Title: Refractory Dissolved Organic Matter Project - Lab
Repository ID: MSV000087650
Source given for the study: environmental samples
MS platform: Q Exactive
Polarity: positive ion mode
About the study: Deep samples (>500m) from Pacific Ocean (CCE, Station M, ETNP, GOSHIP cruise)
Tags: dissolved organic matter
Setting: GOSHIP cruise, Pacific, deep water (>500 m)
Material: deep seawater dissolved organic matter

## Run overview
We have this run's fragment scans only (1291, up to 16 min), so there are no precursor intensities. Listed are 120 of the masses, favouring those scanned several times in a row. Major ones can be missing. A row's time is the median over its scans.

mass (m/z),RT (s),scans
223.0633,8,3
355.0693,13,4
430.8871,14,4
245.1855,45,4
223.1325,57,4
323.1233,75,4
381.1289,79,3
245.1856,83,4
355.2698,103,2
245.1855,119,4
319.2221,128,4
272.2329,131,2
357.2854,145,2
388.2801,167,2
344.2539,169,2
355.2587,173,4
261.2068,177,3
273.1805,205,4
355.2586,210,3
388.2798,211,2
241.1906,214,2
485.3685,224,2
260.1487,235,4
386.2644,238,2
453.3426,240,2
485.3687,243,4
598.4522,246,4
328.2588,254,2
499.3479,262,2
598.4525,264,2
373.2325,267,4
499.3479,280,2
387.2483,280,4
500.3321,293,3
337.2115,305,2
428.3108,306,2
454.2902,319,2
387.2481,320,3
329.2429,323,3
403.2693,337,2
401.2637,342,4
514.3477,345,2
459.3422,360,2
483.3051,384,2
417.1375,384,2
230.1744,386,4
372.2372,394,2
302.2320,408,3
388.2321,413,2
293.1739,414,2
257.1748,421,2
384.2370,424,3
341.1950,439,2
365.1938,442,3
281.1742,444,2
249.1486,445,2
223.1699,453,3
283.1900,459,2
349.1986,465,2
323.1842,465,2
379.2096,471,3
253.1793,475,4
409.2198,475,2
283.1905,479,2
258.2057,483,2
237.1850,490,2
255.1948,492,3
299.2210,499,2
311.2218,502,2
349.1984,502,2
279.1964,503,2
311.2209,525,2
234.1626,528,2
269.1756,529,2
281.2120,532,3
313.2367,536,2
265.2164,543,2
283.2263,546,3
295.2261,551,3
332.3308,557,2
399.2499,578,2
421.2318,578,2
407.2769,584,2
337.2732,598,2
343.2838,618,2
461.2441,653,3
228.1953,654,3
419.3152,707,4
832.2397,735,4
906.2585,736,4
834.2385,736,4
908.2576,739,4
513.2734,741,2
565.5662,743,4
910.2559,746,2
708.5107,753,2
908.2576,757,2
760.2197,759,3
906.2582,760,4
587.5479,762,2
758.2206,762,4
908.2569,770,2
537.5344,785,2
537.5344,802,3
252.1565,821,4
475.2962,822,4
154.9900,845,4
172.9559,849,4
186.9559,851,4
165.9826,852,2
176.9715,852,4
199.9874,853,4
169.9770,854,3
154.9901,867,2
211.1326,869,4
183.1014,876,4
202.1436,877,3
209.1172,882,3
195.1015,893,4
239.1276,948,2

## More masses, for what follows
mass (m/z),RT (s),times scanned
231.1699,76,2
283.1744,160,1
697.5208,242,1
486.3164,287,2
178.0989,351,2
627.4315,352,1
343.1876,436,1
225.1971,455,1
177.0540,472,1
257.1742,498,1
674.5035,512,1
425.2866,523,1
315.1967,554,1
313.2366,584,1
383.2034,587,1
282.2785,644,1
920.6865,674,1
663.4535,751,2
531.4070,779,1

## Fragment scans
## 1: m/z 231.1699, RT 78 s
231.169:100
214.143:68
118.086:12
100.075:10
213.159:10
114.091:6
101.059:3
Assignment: Tentatively 5-(6-aminohexanoylamino)pentanoic acid, NCCCCCC(=O)NCCCCC(=O)O or a related isomer (C11H22N2O3, [M+H]+). (p = 0.51). Likely class: Fatty Acyls.
Ranked candidates for C11H22N2O3 [M+H]+:
5-(6-aminohexanoylamino)pentanoic acid, NCCCCCC(=O)NCCCCC(=O)O, p=0.38
not listed, p=0.62
Peaks:
231.169: C11H23N2O3+ precursor
214.143: C11H20NO3+ (NH3 lost)
213.159: C11H21N2O2+ (H2O lost)
118.086: C5H12NO2+
114.091: C6H12NO+
101.059: C5H9O2+
100.075: C5H10NO+

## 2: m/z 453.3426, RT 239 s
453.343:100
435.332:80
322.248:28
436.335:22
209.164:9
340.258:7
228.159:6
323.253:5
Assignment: Tentatively O=C1CCCCCNC(=O)CCCCCNC(=O)CCCCCNC(=O)CCCCCN1 (C24H44N4O4, [M+H]+). (p = 0.65). Likely class: Lactams.
Ranked candidates for C24H44N4O4 [M+H]+:
O=C1CCCCCNC(=O)CCCCCNC(=O)CCCCCNC(=O)CCCCCN1, p=0.65
not listed, p=0.35
Peaks:
453.343: C24H45N4O4+ precursor
435.332: C24H43N4O3+ (H2O lost)
340.258: C18H34N3O3+
322.248: C18H32N3O2+
228.159: C12H22NO3+
209.164: C12H21N2O+

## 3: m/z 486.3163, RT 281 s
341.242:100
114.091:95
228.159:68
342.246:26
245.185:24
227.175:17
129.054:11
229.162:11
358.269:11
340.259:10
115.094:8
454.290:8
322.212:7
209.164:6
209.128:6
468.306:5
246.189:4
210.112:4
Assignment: Tentatively O=C(O)CCCCCNC(=O)CCCCCNC(=O)CCCCCNC(=O)CCCCC(=O)O (C24H43N3O7, [M+H]+). (p = 0.69). Likely class: Carboxylic acids and derivatives.
Ranked candidates for C24H43N3O7 [M+H]+:
O=C(O)CCCCCNC(=O)CCCCCNC(=O)CCCCCNC(=O)CCCCC(=O)O, p=0.69
not listed, p=0.31
Peaks:
468.306: C24H42N3O6+ (H2O lost)
454.290: C23H40N3O6+ (CH4O lost)
358.269: C18H36N3O4+
341.242: C18H33N2O4+
340.259: C18H34N3O3+
322.212: C17H28N3O3+
245.185: C12H25N2O3+
228.159: C12H22NO3+
227.175: C12H23N2O2+
210.112: C11H16NO3+
209.164: C12H21N2O+
209.128: C11H17N2O2+
129.054: C6H9O3+
114.091: C6H12NO+

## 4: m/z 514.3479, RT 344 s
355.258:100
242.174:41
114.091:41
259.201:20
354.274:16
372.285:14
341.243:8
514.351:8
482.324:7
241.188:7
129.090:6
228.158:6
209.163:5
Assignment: Likely COC(=O)CCCCCNC(=O)CCCCCNC(=O)CCCCCNC(=O)CCCCC(=O)OC (C26H47N3O7, [M+H]+). (p = 0.73). Likely class: Fatty Acyls.
Ranked candidates for C26H47N3O7 [M+H]+:
COC(=O)CCCCCNC(=O)CCCCCNC(=O)CCCCCNC(=O)CCCCC(=O)OC, p=0.73
not listed, p=0.27
Peaks:
514.351: C26H48N3O7+ precursor
372.285: C19H38N3O4+
355.258: C19H35N2O4+
354.274: C19H36N3O3+
341.243: C18H33N2O4+
259.201: C13H27N2O3+
242.174: C13H24NO3+
228.158: C12H22NO3+
209.163: C12H21N2O+
129.090: C7H13O2+
114.091: C6H12NO+

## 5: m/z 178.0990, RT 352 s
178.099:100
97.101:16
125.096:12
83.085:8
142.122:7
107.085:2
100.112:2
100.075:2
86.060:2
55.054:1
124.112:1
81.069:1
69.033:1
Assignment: Tentatively 8-chlorooctanamide, NC(=O)CCCCCCCCl (C8H16ClNO, [M+H]+). (p = 0.64). Likely class: Fatty Acyls.
Ranked candidates for C8H16ClNO [M+H]+:
8-chlorooctanamide, NC(=O)CCCCCCCCl, p=0.64
not listed, p=0.36
Peaks:
178.099: C8H17ClNO+ precursor
142.122: C8H16NO+ (HCl lost)
124.112: C8H14N+
100.112: C6H14N+ (C2H3ClO lost)
100.075: C5H10NO+ (C3H7Cl lost)
97.101: C7H13+ (CH4ClNO lost)
86.060: C4H8NO+ (C4H9Cl lost)
83.085: C6H11+ (C2H6ClNO lost)
81.069: C6H9+
69.033: C4H5O+
55.054: C4H7+

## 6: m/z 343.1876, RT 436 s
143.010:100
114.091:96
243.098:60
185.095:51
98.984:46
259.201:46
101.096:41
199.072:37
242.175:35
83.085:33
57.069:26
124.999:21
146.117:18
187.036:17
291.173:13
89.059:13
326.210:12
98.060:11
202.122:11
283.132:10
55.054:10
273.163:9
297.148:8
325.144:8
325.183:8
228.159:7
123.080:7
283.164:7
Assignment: Tentatively bis(2-butoxyethyl) 2-hydroxyethyl phosphate, CCCCOCCOP(=O)(OCCO)OCCOCCCC (C14H31O7P, [M+H]+). This scan alone may not settle the call. (p = 0.62).
Ranked candidates for C14H31O7P [M+H]+:
bis(2-butoxyethyl) 2-hydroxyethyl phosphate, CCCCOCCOP(=O)(OCCO)OCCOCCCC, p=0.62
not listed, p=0.38
Peaks:
243.098: C8H20O6P+
199.072: C6H16O5P+
187.036: C4H12O6P+
185.095: C13H13O+
143.010: C2H8O5P+
124.999: C2H6O4P+
123.080: C8H11O+
101.096: C6H13O+
98.984: H4O4P+
89.059: C4H9O2+
83.085: C6H11+
57.069: C4H9+
55.054: C4H7+

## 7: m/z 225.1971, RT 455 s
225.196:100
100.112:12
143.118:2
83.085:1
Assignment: Best structure, with high confidence: Dicyclohexylurea, O=C(NC1CCCCC1)NC1CCCCC1 (C13H24N2O, [M+H]+). (p = 0.98). Likely class: Organic carbonic acids and derivatives.
Ranked candidates for C13H24N2O [M+H]+:
Dicyclohexylurea, O=C(NC1CCCCC1)NC1CCCCC1, p=0.98
not listed, p=0.02
Peaks:
225.196: C13H25N2O+ precursor
143.118: C7H15N2O+ (C6H10 lost)
100.112: C6H14N+
83.085: C6H11+

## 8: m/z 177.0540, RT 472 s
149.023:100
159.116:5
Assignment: [M+H-H2O]+ of C10H10O4; probably Monoethyl phthalate, CCOC(=O)c1ccccc1C(=O)O or a near isomer. (p = 0.75).
Ranked candidates for C10H10O4 [M+H-H2O]+:
Monoethyl phthalate, CCOC(=O)c1ccccc1C(=O)O, p=0.32
not listed, p=0.68
Peaks:
149.023: C8H5O3+ (C2H4 lost)

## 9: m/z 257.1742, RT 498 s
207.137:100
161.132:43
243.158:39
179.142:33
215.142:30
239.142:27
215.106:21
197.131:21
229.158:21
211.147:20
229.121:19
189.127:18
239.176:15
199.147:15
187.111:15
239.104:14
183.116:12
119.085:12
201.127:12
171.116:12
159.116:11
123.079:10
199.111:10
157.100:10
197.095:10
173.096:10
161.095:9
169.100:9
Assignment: Tentatively the lipid FA 13:2;O2 methyl ester (C14H24O4, [M+H]+). (p = 0.53).
Peaks:
243.158: C13H23O4+ (CH2 lost)
207.137: C13H19O2+
189.127: C13H17O+
187.111: C13H15O+
179.142: C12H19O+ (C2H6O3 lost)
173.096: C12H13O+
171.116: C13H15+
169.100: C13H13+
161.132: C12H17+
161.095: C11H13O+
159.116: C12H15+
157.100: C12H13+
123.079: C8H11O+
119.085: C9H11+

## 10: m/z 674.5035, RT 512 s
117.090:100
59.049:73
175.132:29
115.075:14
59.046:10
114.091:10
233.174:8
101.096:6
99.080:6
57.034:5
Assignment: Likely PPG (11), CC(O)COC(C)COC(C)COC(C)COC(C)COC(C)COC(C)COC(C)COC(C)COC(C)COC(C)CO (C33H68O12, [M+NH4]+). (p = 0.87). Likely class: Organooxygen compounds.
Ranked candidates for C33H68O12 [M+NH4]+:
PPG (11), CC(O)COC(C)COC(C)COC(C)COC(C)COC(C)COC(C)COC(C)COC(C)COC(C)COC(C)CO, p=0.87
not listed, p=0.13
Peaks:
233.174: C12H25O4+
175.132: C9H19O3+
117.090: C6H13O2+
115.075: C6H11O2+
101.096: C6H13O+
99.080: C6H11O+
59.049: C3H7O+
57.034: C3H5O+

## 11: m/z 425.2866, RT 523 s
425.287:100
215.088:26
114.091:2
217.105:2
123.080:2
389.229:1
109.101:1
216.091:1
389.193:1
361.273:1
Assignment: Tentatively Span 40, CCCCCCCCCCCCCCCC(=O)OCC(O)C1OCC(O)C1O or a related isomer (C22H42O6, [M+Na]+). (p = 0.56). Likely class: Fatty Acyls.
Peaks:
425.287: C22H42NaO6+ precursor
217.105: C8H18NaO5+
215.088: C8H16NaO5+
123.080: C8H11O+
109.101: C8H13+

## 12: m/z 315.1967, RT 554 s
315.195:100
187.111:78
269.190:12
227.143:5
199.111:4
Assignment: Tentatively CC(C)c1ccc2c(c1)C(=O)CC1C(C)(C(=O)O)CCCC21C (C20H26O3, [M+H]+). (p = 0.54). Likely class: Prenol lipids.
Ranked candidates for C20H26O3 [M+H]+:
CC(C)c1ccc2c(c1)C(=O)CC1C(C)(C(=O)O)CCCC21C, p=0.54
CC(C)c1ccc2c(c1)C(=O)CC1(C)C(C(=O)O)CCCC21C, p=0.08
CC(C)c1ccc2c(c1)C(=O)CC1C(C)(C)CCCC21C(=O)O, p=0.07
CC(C)c1ccc2c(c1)CC(=O)C1C(C)(C(=O)O)CCCC21C, p=0.06
not listed, p=0.25
Peaks:
315.195: C20H27O3+ precursor
269.190: C19H25O+ (CH2O2 lost)
227.143: C16H19O+ (C4H8O2 lost)
199.111: C14H15O+
187.111: C13H15O+

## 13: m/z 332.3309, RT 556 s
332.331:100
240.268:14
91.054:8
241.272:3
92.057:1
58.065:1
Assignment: [M]+ of C23H42N: Benzyl-dimethyl-tetradecylammonium, CCCCCCCCCCCCCC[N+](C)(C)Cc1ccccc1, or an isomer much like it. (p = 0.97).
Peaks:
332.331: C23H42N+ precursor
240.268: C16H34N+ (C7H8 lost)
91.054: C7H7+
58.065: C3H8N+

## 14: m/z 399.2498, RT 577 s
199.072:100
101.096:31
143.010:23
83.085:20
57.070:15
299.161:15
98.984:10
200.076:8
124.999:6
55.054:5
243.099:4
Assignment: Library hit: Tri(butoxyethyl)phosphate; C18H39O7P; [M+H]+; CCCCOCCOP(=O)(OCCOCCCC)OCCOCCCC.
Peaks:
299.161: C12H28O6P+
243.099: C8H20O6P+
199.072: C6H16O5P+
143.010: C2H8O5P+
124.999: C2H6O4P+
101.096: C6H13O+
98.984: H4O4P+
83.085: C6H11+
57.070: C4H9+

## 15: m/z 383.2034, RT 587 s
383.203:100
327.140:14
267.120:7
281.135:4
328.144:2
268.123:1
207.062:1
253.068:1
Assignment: Likely Tributyl citrate, CCCCOC(=O)CC(O)(CC(=O)OCCCC)C(=O)OCCCC (C18H32O7, [M+Na]+). (p = 0.86). Likely class: Carboxylic acids and derivatives.
Ranked candidates for C18H32O7 [M+Na]+:
Tributyl citrate, CCCCOC(=O)CC(O)(CC(=O)OCCCC)C(=O)OCCCC, p=0.86
tris(2-methylpropyl) 2-hydroxypropane-1,2,3-tricarboxylate, CC(C)COC(=O)CC(O)(CC(=O)OCC(C)C)C(=O)OCC(C)C, p=0.06
not listed, p=0.08
Peaks:
383.203: C18H32NaO7+ precursor
327.140: C14H24NaO7+ (C4H8 lost)
281.135: C13H22NaO5+
267.120: C12H20NaO5+
253.068: C10H14NaO6+
207.062: C9H12NaO4+

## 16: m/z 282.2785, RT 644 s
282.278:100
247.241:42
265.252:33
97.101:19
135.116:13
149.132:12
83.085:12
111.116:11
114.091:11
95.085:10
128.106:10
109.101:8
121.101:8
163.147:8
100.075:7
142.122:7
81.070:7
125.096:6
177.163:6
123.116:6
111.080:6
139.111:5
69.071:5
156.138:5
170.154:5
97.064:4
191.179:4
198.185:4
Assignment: Tentatively the lipid FA 18:1 amide (C18H35NO, [M+H]+). (p = 0.52).
Peaks:
282.278: C18H36NO+ precursor
265.252: C18H33O+ (NH3 lost)
247.241: C18H31+ (H2O + NH3 lost)
198.185: C12H24NO+ (C6H12 lost)
170.154: C10H20NO+
156.138: C9H18NO+
149.132: C11H17+
142.122: C8H16NO+
139.111: C9H15O+
135.116: C10H15+
128.106: C7H14NO+
125.096: C8H13O+
123.116: C9H15+
121.101: C9H13+
114.091: C6H12NO+
111.116: C8H15+
111.080: C7H11O+
109.101: C8H13+
100.075: C5H10NO+
97.101: C7H13+
97.064: C6H9O+
95.085: C7H11+
83.085: C6H11+
81.070: C6H9+
69.071: C5H9+

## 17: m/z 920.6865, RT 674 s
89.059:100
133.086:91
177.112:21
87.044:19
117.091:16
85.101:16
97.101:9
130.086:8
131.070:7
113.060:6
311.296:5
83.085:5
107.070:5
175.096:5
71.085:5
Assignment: Tentatively CCCCCCCCCCCCCCCCOCCOCCOCCOCCOCCOCCOCCOCCOCCOCCOCCOCCOCCOCCOCCO or a related isomer (C46H94O16, [M+NH4]+). (p = 0.51).
Ranked candidates for C46H94O16 [M+NH4]+:
CCCCCCCCCCCCCCCCOCCOCCOCCOCCOCCOCCOCCOCCOCCOCCOCCOCCOCCOCCOCCO, p=0.37
not listed, p=0.63
Peaks:
177.112: C8H17O4+
175.096: C8H15O4+
133.086: C6H13O3+
131.070: C6H11O3+
117.091: C6H13O2+
113.060: C6H9O2+
107.070: C4H11O3+
97.101: C7H13+
89.059: C4H9O2+
87.044: C4H7O2+
85.101: C6H13+
83.085: C6H11+
71.085: C5H11+

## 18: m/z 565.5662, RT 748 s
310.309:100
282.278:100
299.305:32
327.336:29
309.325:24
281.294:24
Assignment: [M+H]+ of C36H72N2O2; probably N-[2-(hexadecanoylamino)ethyl]octadecanamide, CCCCCCCCCCCCCCCCCC(=O)NCCNC(=O)CCCCCCCCCCCCCCC or a near isomer. (p = 0.73). Likely class: Fatty Acyls.
Peaks:
327.336: C20H43N2O+
310.309: C20H40NO+
309.325: C20H41N2+
299.305: C18H39N2O+
282.278: C18H36NO+
281.294: C18H37N2+

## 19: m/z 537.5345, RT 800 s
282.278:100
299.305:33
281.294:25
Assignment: [M+H]+ of C34H68N2O2; probably N-[2-(hexadecanoylamino)ethyl]hexadecanamide, CCCCCCCCCCCCCCCC(=O)NCCNC(=O)CCCCCCCCCCCCCCC or a near isomer. (p = 0.73). Likely class: Fatty Acyls.
Peaks:
299.305: C18H39N2O+
282.278: C18H36NO+
281.294: C18H37N2+

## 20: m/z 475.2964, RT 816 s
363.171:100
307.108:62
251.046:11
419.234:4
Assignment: Tentatively bis(2,4-ditert-butylphenyl) hydrogen phosphate, CC(C)(C)c1ccc(OP(=O)(O)Oc2ccc(C(C)(C)C)cc2C(C)(C)C)c(C(C)(C)C)c1 (C28H43O4P, [M+H]+). (p = 0.59). Likely class: Organic phosphoric acids and derivatives.
Ranked candidates for C28H43O4P [M+H]+:
bis(2,4-ditert-butylphenyl) hydrogen phosphate, CC(C)(C)c1ccc(OP(=O)(O)Oc2ccc(C(C)(C)C)cc2C(C)(C)C)c(C(C)(C)C)c1, p=0.59
not listed, p=0.41
Peaks:
419.234: C24H36O4P+ (C4H8 lost)
363.171: C20H28O4P+
307.108: C16H20O4P+
251.046: C12H12O4P+

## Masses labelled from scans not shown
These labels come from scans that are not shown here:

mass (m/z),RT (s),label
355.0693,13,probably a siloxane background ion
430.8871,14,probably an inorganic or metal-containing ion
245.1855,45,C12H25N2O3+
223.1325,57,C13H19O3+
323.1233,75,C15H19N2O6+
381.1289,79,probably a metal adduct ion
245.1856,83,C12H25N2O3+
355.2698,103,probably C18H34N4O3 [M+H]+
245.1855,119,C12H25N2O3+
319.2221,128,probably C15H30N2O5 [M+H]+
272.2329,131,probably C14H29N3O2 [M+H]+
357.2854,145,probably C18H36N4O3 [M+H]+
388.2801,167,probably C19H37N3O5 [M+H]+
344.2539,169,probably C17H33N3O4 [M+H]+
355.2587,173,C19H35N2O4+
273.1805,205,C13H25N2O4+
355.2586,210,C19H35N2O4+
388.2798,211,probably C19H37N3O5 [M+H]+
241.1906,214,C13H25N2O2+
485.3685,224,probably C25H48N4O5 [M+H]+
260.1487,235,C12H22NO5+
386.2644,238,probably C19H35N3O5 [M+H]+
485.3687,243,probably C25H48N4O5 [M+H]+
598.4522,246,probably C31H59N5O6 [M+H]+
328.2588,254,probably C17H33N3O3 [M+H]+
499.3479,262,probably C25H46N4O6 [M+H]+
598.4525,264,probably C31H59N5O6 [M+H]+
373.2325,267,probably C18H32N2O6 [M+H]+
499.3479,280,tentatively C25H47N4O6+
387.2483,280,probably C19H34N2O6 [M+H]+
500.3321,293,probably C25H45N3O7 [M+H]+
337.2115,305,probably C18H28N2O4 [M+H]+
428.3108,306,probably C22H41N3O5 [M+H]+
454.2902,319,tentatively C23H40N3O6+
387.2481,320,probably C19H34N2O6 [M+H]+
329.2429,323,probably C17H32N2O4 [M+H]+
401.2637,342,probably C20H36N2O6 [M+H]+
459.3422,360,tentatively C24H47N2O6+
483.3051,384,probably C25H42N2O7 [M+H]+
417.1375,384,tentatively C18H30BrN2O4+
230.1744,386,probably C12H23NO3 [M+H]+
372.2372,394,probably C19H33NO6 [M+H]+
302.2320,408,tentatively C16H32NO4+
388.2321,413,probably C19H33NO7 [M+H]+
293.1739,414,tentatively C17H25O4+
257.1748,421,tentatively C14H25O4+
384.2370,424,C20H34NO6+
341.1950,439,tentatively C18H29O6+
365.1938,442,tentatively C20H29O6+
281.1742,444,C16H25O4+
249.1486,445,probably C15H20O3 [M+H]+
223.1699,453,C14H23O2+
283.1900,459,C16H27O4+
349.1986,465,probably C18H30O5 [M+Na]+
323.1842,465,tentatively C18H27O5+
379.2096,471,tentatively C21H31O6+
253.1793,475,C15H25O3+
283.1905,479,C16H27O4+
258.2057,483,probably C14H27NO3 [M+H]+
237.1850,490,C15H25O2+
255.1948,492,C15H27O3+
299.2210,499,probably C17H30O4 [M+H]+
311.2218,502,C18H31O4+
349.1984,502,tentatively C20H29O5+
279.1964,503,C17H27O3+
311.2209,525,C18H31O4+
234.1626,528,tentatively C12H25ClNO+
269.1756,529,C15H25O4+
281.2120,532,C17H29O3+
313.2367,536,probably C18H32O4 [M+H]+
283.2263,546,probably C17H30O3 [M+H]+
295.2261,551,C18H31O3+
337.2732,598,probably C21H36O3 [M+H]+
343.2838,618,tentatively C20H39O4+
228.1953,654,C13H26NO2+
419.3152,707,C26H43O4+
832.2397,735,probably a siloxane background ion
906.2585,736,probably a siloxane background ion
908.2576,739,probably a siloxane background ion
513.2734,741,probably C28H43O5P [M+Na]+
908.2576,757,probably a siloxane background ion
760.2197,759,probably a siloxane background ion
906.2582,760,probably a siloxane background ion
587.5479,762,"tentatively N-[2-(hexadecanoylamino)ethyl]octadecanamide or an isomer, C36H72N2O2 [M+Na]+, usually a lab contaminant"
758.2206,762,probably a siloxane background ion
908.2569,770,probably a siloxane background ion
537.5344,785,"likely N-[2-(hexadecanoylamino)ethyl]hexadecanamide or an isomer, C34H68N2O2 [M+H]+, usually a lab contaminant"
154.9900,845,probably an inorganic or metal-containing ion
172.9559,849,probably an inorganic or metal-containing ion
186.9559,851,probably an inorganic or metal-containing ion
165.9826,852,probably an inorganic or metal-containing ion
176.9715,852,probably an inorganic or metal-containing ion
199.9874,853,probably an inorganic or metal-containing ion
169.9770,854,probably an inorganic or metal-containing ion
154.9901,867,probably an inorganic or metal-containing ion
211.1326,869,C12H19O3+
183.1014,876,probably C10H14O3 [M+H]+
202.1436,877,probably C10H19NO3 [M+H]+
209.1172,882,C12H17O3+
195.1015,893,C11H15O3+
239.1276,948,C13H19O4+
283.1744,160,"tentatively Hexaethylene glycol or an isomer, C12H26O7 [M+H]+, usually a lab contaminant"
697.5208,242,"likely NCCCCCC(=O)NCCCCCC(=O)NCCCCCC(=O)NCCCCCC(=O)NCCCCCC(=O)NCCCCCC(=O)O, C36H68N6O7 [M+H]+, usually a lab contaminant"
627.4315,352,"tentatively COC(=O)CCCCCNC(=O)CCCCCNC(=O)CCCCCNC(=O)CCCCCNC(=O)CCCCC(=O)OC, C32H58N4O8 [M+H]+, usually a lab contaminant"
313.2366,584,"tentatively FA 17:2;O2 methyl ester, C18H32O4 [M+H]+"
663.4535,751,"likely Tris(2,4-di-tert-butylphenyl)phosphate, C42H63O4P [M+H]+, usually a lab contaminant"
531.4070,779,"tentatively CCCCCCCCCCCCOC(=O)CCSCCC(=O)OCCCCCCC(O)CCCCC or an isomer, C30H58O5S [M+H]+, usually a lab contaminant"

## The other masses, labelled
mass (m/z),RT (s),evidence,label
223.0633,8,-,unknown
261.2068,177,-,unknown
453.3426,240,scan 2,"tentatively O=C1CCCCCNC(=O)CCCCCNC(=O)CCCCCNC(=O)CCCCCN1, C24H44N4O4 [M+H]+, usually a lab contaminant"
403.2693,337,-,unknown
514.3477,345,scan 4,"likely COC(=O)CCCCCNC(=O)CCCCCNC(=O)CCCCCNC(=O)CCCCC(=O)OC, C26H47N3O7 [M+H]+, usually a lab contaminant"
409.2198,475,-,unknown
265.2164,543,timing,probably [M+H-H2O]+ of the molecule that gives 283.2263 (C17H30O3)
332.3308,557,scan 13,"Benzyl-dimethyl-tetradecylammonium or an isomer, C23H42N [M]+, usually a lab contaminant"
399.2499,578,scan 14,"putatively Tri(butoxyethyl)phosphate, C18H39O7P [M+H]+, usually a lab contaminant"
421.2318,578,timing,"probably [M+Na]+ of the molecule that gives 399.2499 (putatively Tri(butoxyethyl)phosphate), usually a lab contaminant"
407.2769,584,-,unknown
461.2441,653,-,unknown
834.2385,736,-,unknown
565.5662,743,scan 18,"likely N-[2-(hexadecanoylamino)ethyl]octadecanamide or an isomer, C36H72N2O2 [M+H]+, usually a lab contaminant"
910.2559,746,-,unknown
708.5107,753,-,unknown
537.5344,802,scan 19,"likely N-[2-(hexadecanoylamino)ethyl]hexadecanamide or an isomer, C34H68N2O2 [M+H]+, usually a lab contaminant"
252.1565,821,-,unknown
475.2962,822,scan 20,"tentatively bis(2,4-ditert-butylphenyl) hydrogen phosphate, C28H43O4P [M+H]+, usually a lab contaminant"
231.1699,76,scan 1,"tentatively 5-(6-aminohexanoylamino)pentanoic acid or an isomer, C11H22N2O3 [M+H]+, usually a lab contaminant"
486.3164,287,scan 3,"tentatively O=C(O)CCCCCNC(=O)CCCCCNC(=O)CCCCCNC(=O)CCCCC(=O)O, C24H43N3O7 [M+H]+, usually a lab contaminant"
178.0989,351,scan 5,"tentatively 8-chlorooctanamide, C8H16ClNO [M+H]+"
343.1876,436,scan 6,"tentatively bis(2-butoxyethyl) 2-hydroxyethyl phosphate, C14H31O7P [M+H]+, usually a lab contaminant"
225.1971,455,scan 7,"Dicyclohexylurea, C13H24N2O [M+H]+, usually a lab contaminant"
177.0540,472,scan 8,"likely Monoethyl phthalate or an isomer, C10H10O4 [M+H-H2O]+, usually a lab contaminant"
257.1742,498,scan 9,"tentatively FA 13:2;O2 methyl ester, C14H24O4 [M+H]+"
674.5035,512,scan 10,"likely PPG (11), C33H68O12 [M+NH4]+, usually a lab contaminant"
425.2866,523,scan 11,"tentatively Span 40 or an isomer, C22H42O6 [M+Na]+, usually a lab contaminant"
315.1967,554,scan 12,"tentatively CC(C)c1ccc2c(c1)C(=O)CC1C(C)(C(=O)O)CCCC21C, C20H26O3 [M+H]+"
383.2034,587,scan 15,"likely Tributyl citrate, C18H32O7 [M+Na]+, usually a lab contaminant"
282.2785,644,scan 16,"tentatively FA 18:1 amide, C18H35NO [M+H]+, usually a lab contaminant"
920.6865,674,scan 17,"tentatively CCCCCCCCCCCCCCCCOCCOCCOCCOCCOCCOCCOCCOCCOCCOCCOCCOCCOCCOCCOCCO or an isomer, C46H94O16 [M+NH4]+, usually a lab contaminant"

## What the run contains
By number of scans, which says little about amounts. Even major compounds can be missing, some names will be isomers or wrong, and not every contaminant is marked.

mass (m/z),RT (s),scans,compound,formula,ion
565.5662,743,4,"likely N-[2-(hexadecanoylamino)ethyl]octadecanamide or an isomer, usually a lab contaminant",C36H72N2O2,[M+H]+
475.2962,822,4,"tentatively bis(2,4-ditert-butylphenyl) hydrogen phosphate, usually a lab contaminant",C28H43O4P,[M+H]+
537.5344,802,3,"likely N-[2-(hexadecanoylamino)ethyl]hexadecanamide or an isomer, usually a lab contaminant",C34H68N2O2,[M+H]+
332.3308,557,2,"Benzyl-dimethyl-tetradecylammonium or an isomer, usually a lab contaminant",C23H42N,[M]+
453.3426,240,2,"tentatively O=C1CCCCCNC(=O)CCCCCNC(=O)CCCCCNC(=O)CCCCCN1, usually a lab contaminant",C24H44N4O4,[M+H]+
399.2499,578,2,"putatively Tri(butoxyethyl)phosphate, usually a lab contaminant",C18H39O7P,[M+H]+
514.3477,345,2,"likely COC(=O)CCCCCNC(=O)CCCCCNC(=O)CCCCCNC(=O)CCCCC(=O)OC, usually a lab contaminant",C26H47N3O7,[M+H]+
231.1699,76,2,"tentatively 5-(6-aminohexanoylamino)pentanoic acid or an isomer, usually a lab contaminant",C11H22N2O3,[M+H]+
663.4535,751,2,"likely Tris(2,4-di-tert-butylphenyl)phosphate, usually a lab contaminant",C42H63O4P,[M+H]+
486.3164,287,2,"tentatively O=C(O)CCCCCNC(=O)CCCCCNC(=O)CCCCCNC(=O)CCCCC(=O)O, usually a lab contaminant",C24H43N3O7,[M+H]+
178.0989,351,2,tentatively 8-chlorooctanamide,C8H16ClNO,[M+H]+
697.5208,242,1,"likely NCCCCCC(=O)NCCCCCC(=O)NCCCCCC(=O)NCCCCCC(=O)NCCCCCC(=O)NCCCCCC(=O)O, usually a lab contaminant",C36H68N6O7,[M+H]+
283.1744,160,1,"tentatively Hexaethylene glycol or an isomer, usually a lab contaminant",C12H26O7,[M+H]+
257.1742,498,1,tentatively FA 13:2;O2 methyl ester,C14H24O4,[M+H]+
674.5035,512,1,"likely PPG (11), usually a lab contaminant",C33H68O12,[M+NH4]+
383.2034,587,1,"likely Tributyl citrate, usually a lab contaminant",C18H32O7,[M+Na]+
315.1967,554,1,tentatively CC(C)c1ccc2c(c1)C(=O)CC1C(C)(C(=O)O)CCCC21C,C20H26O3,[M+H]+
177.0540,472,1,"likely Monoethyl phthalate or an isomer, usually a lab contaminant",C10H10O4,[M+H-H2O]+
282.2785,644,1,"tentatively FA 18:1 amide, usually a lab contaminant",C18H35NO,[M+H]+
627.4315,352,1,"tentatively COC(=O)CCCCCNC(=O)CCCCCNC(=O)CCCCCNC(=O)CCCCCNC(=O)CCCCC(=O)OC, usually a lab contaminant",C32H58N4O8,[M+H]+
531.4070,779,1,"tentatively CCCCCCCCCCCCOC(=O)CCSCCC(=O)OCCCCCCC(O)CCCCC or an isomer, usually a lab contaminant",C30H58O5S,[M+H]+
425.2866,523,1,"tentatively Span 40 or an isomer, usually a lab contaminant",C22H42O6,[M+Na]+
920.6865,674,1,"tentatively CCCCCCCCCCCCCCCCOCCOCCOCCOCCOCCOCCOCCOCCOCCOCCOCCOCCOCCOCCOCCO or an isomer, usually a lab contaminant",C46H94O16,[M+NH4]+
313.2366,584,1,tentatively FA 17:2;O2 methyl ester,C18H32O4,[M+H]+
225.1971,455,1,"Dicyclohexylurea, usually a lab contaminant",C13H24N2O,[M+H]+
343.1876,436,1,"tentatively bis(2-butoxyethyl) 2-hydroxyethyl phosphate, usually a lab contaminant",C14H31O7P,[M+H]+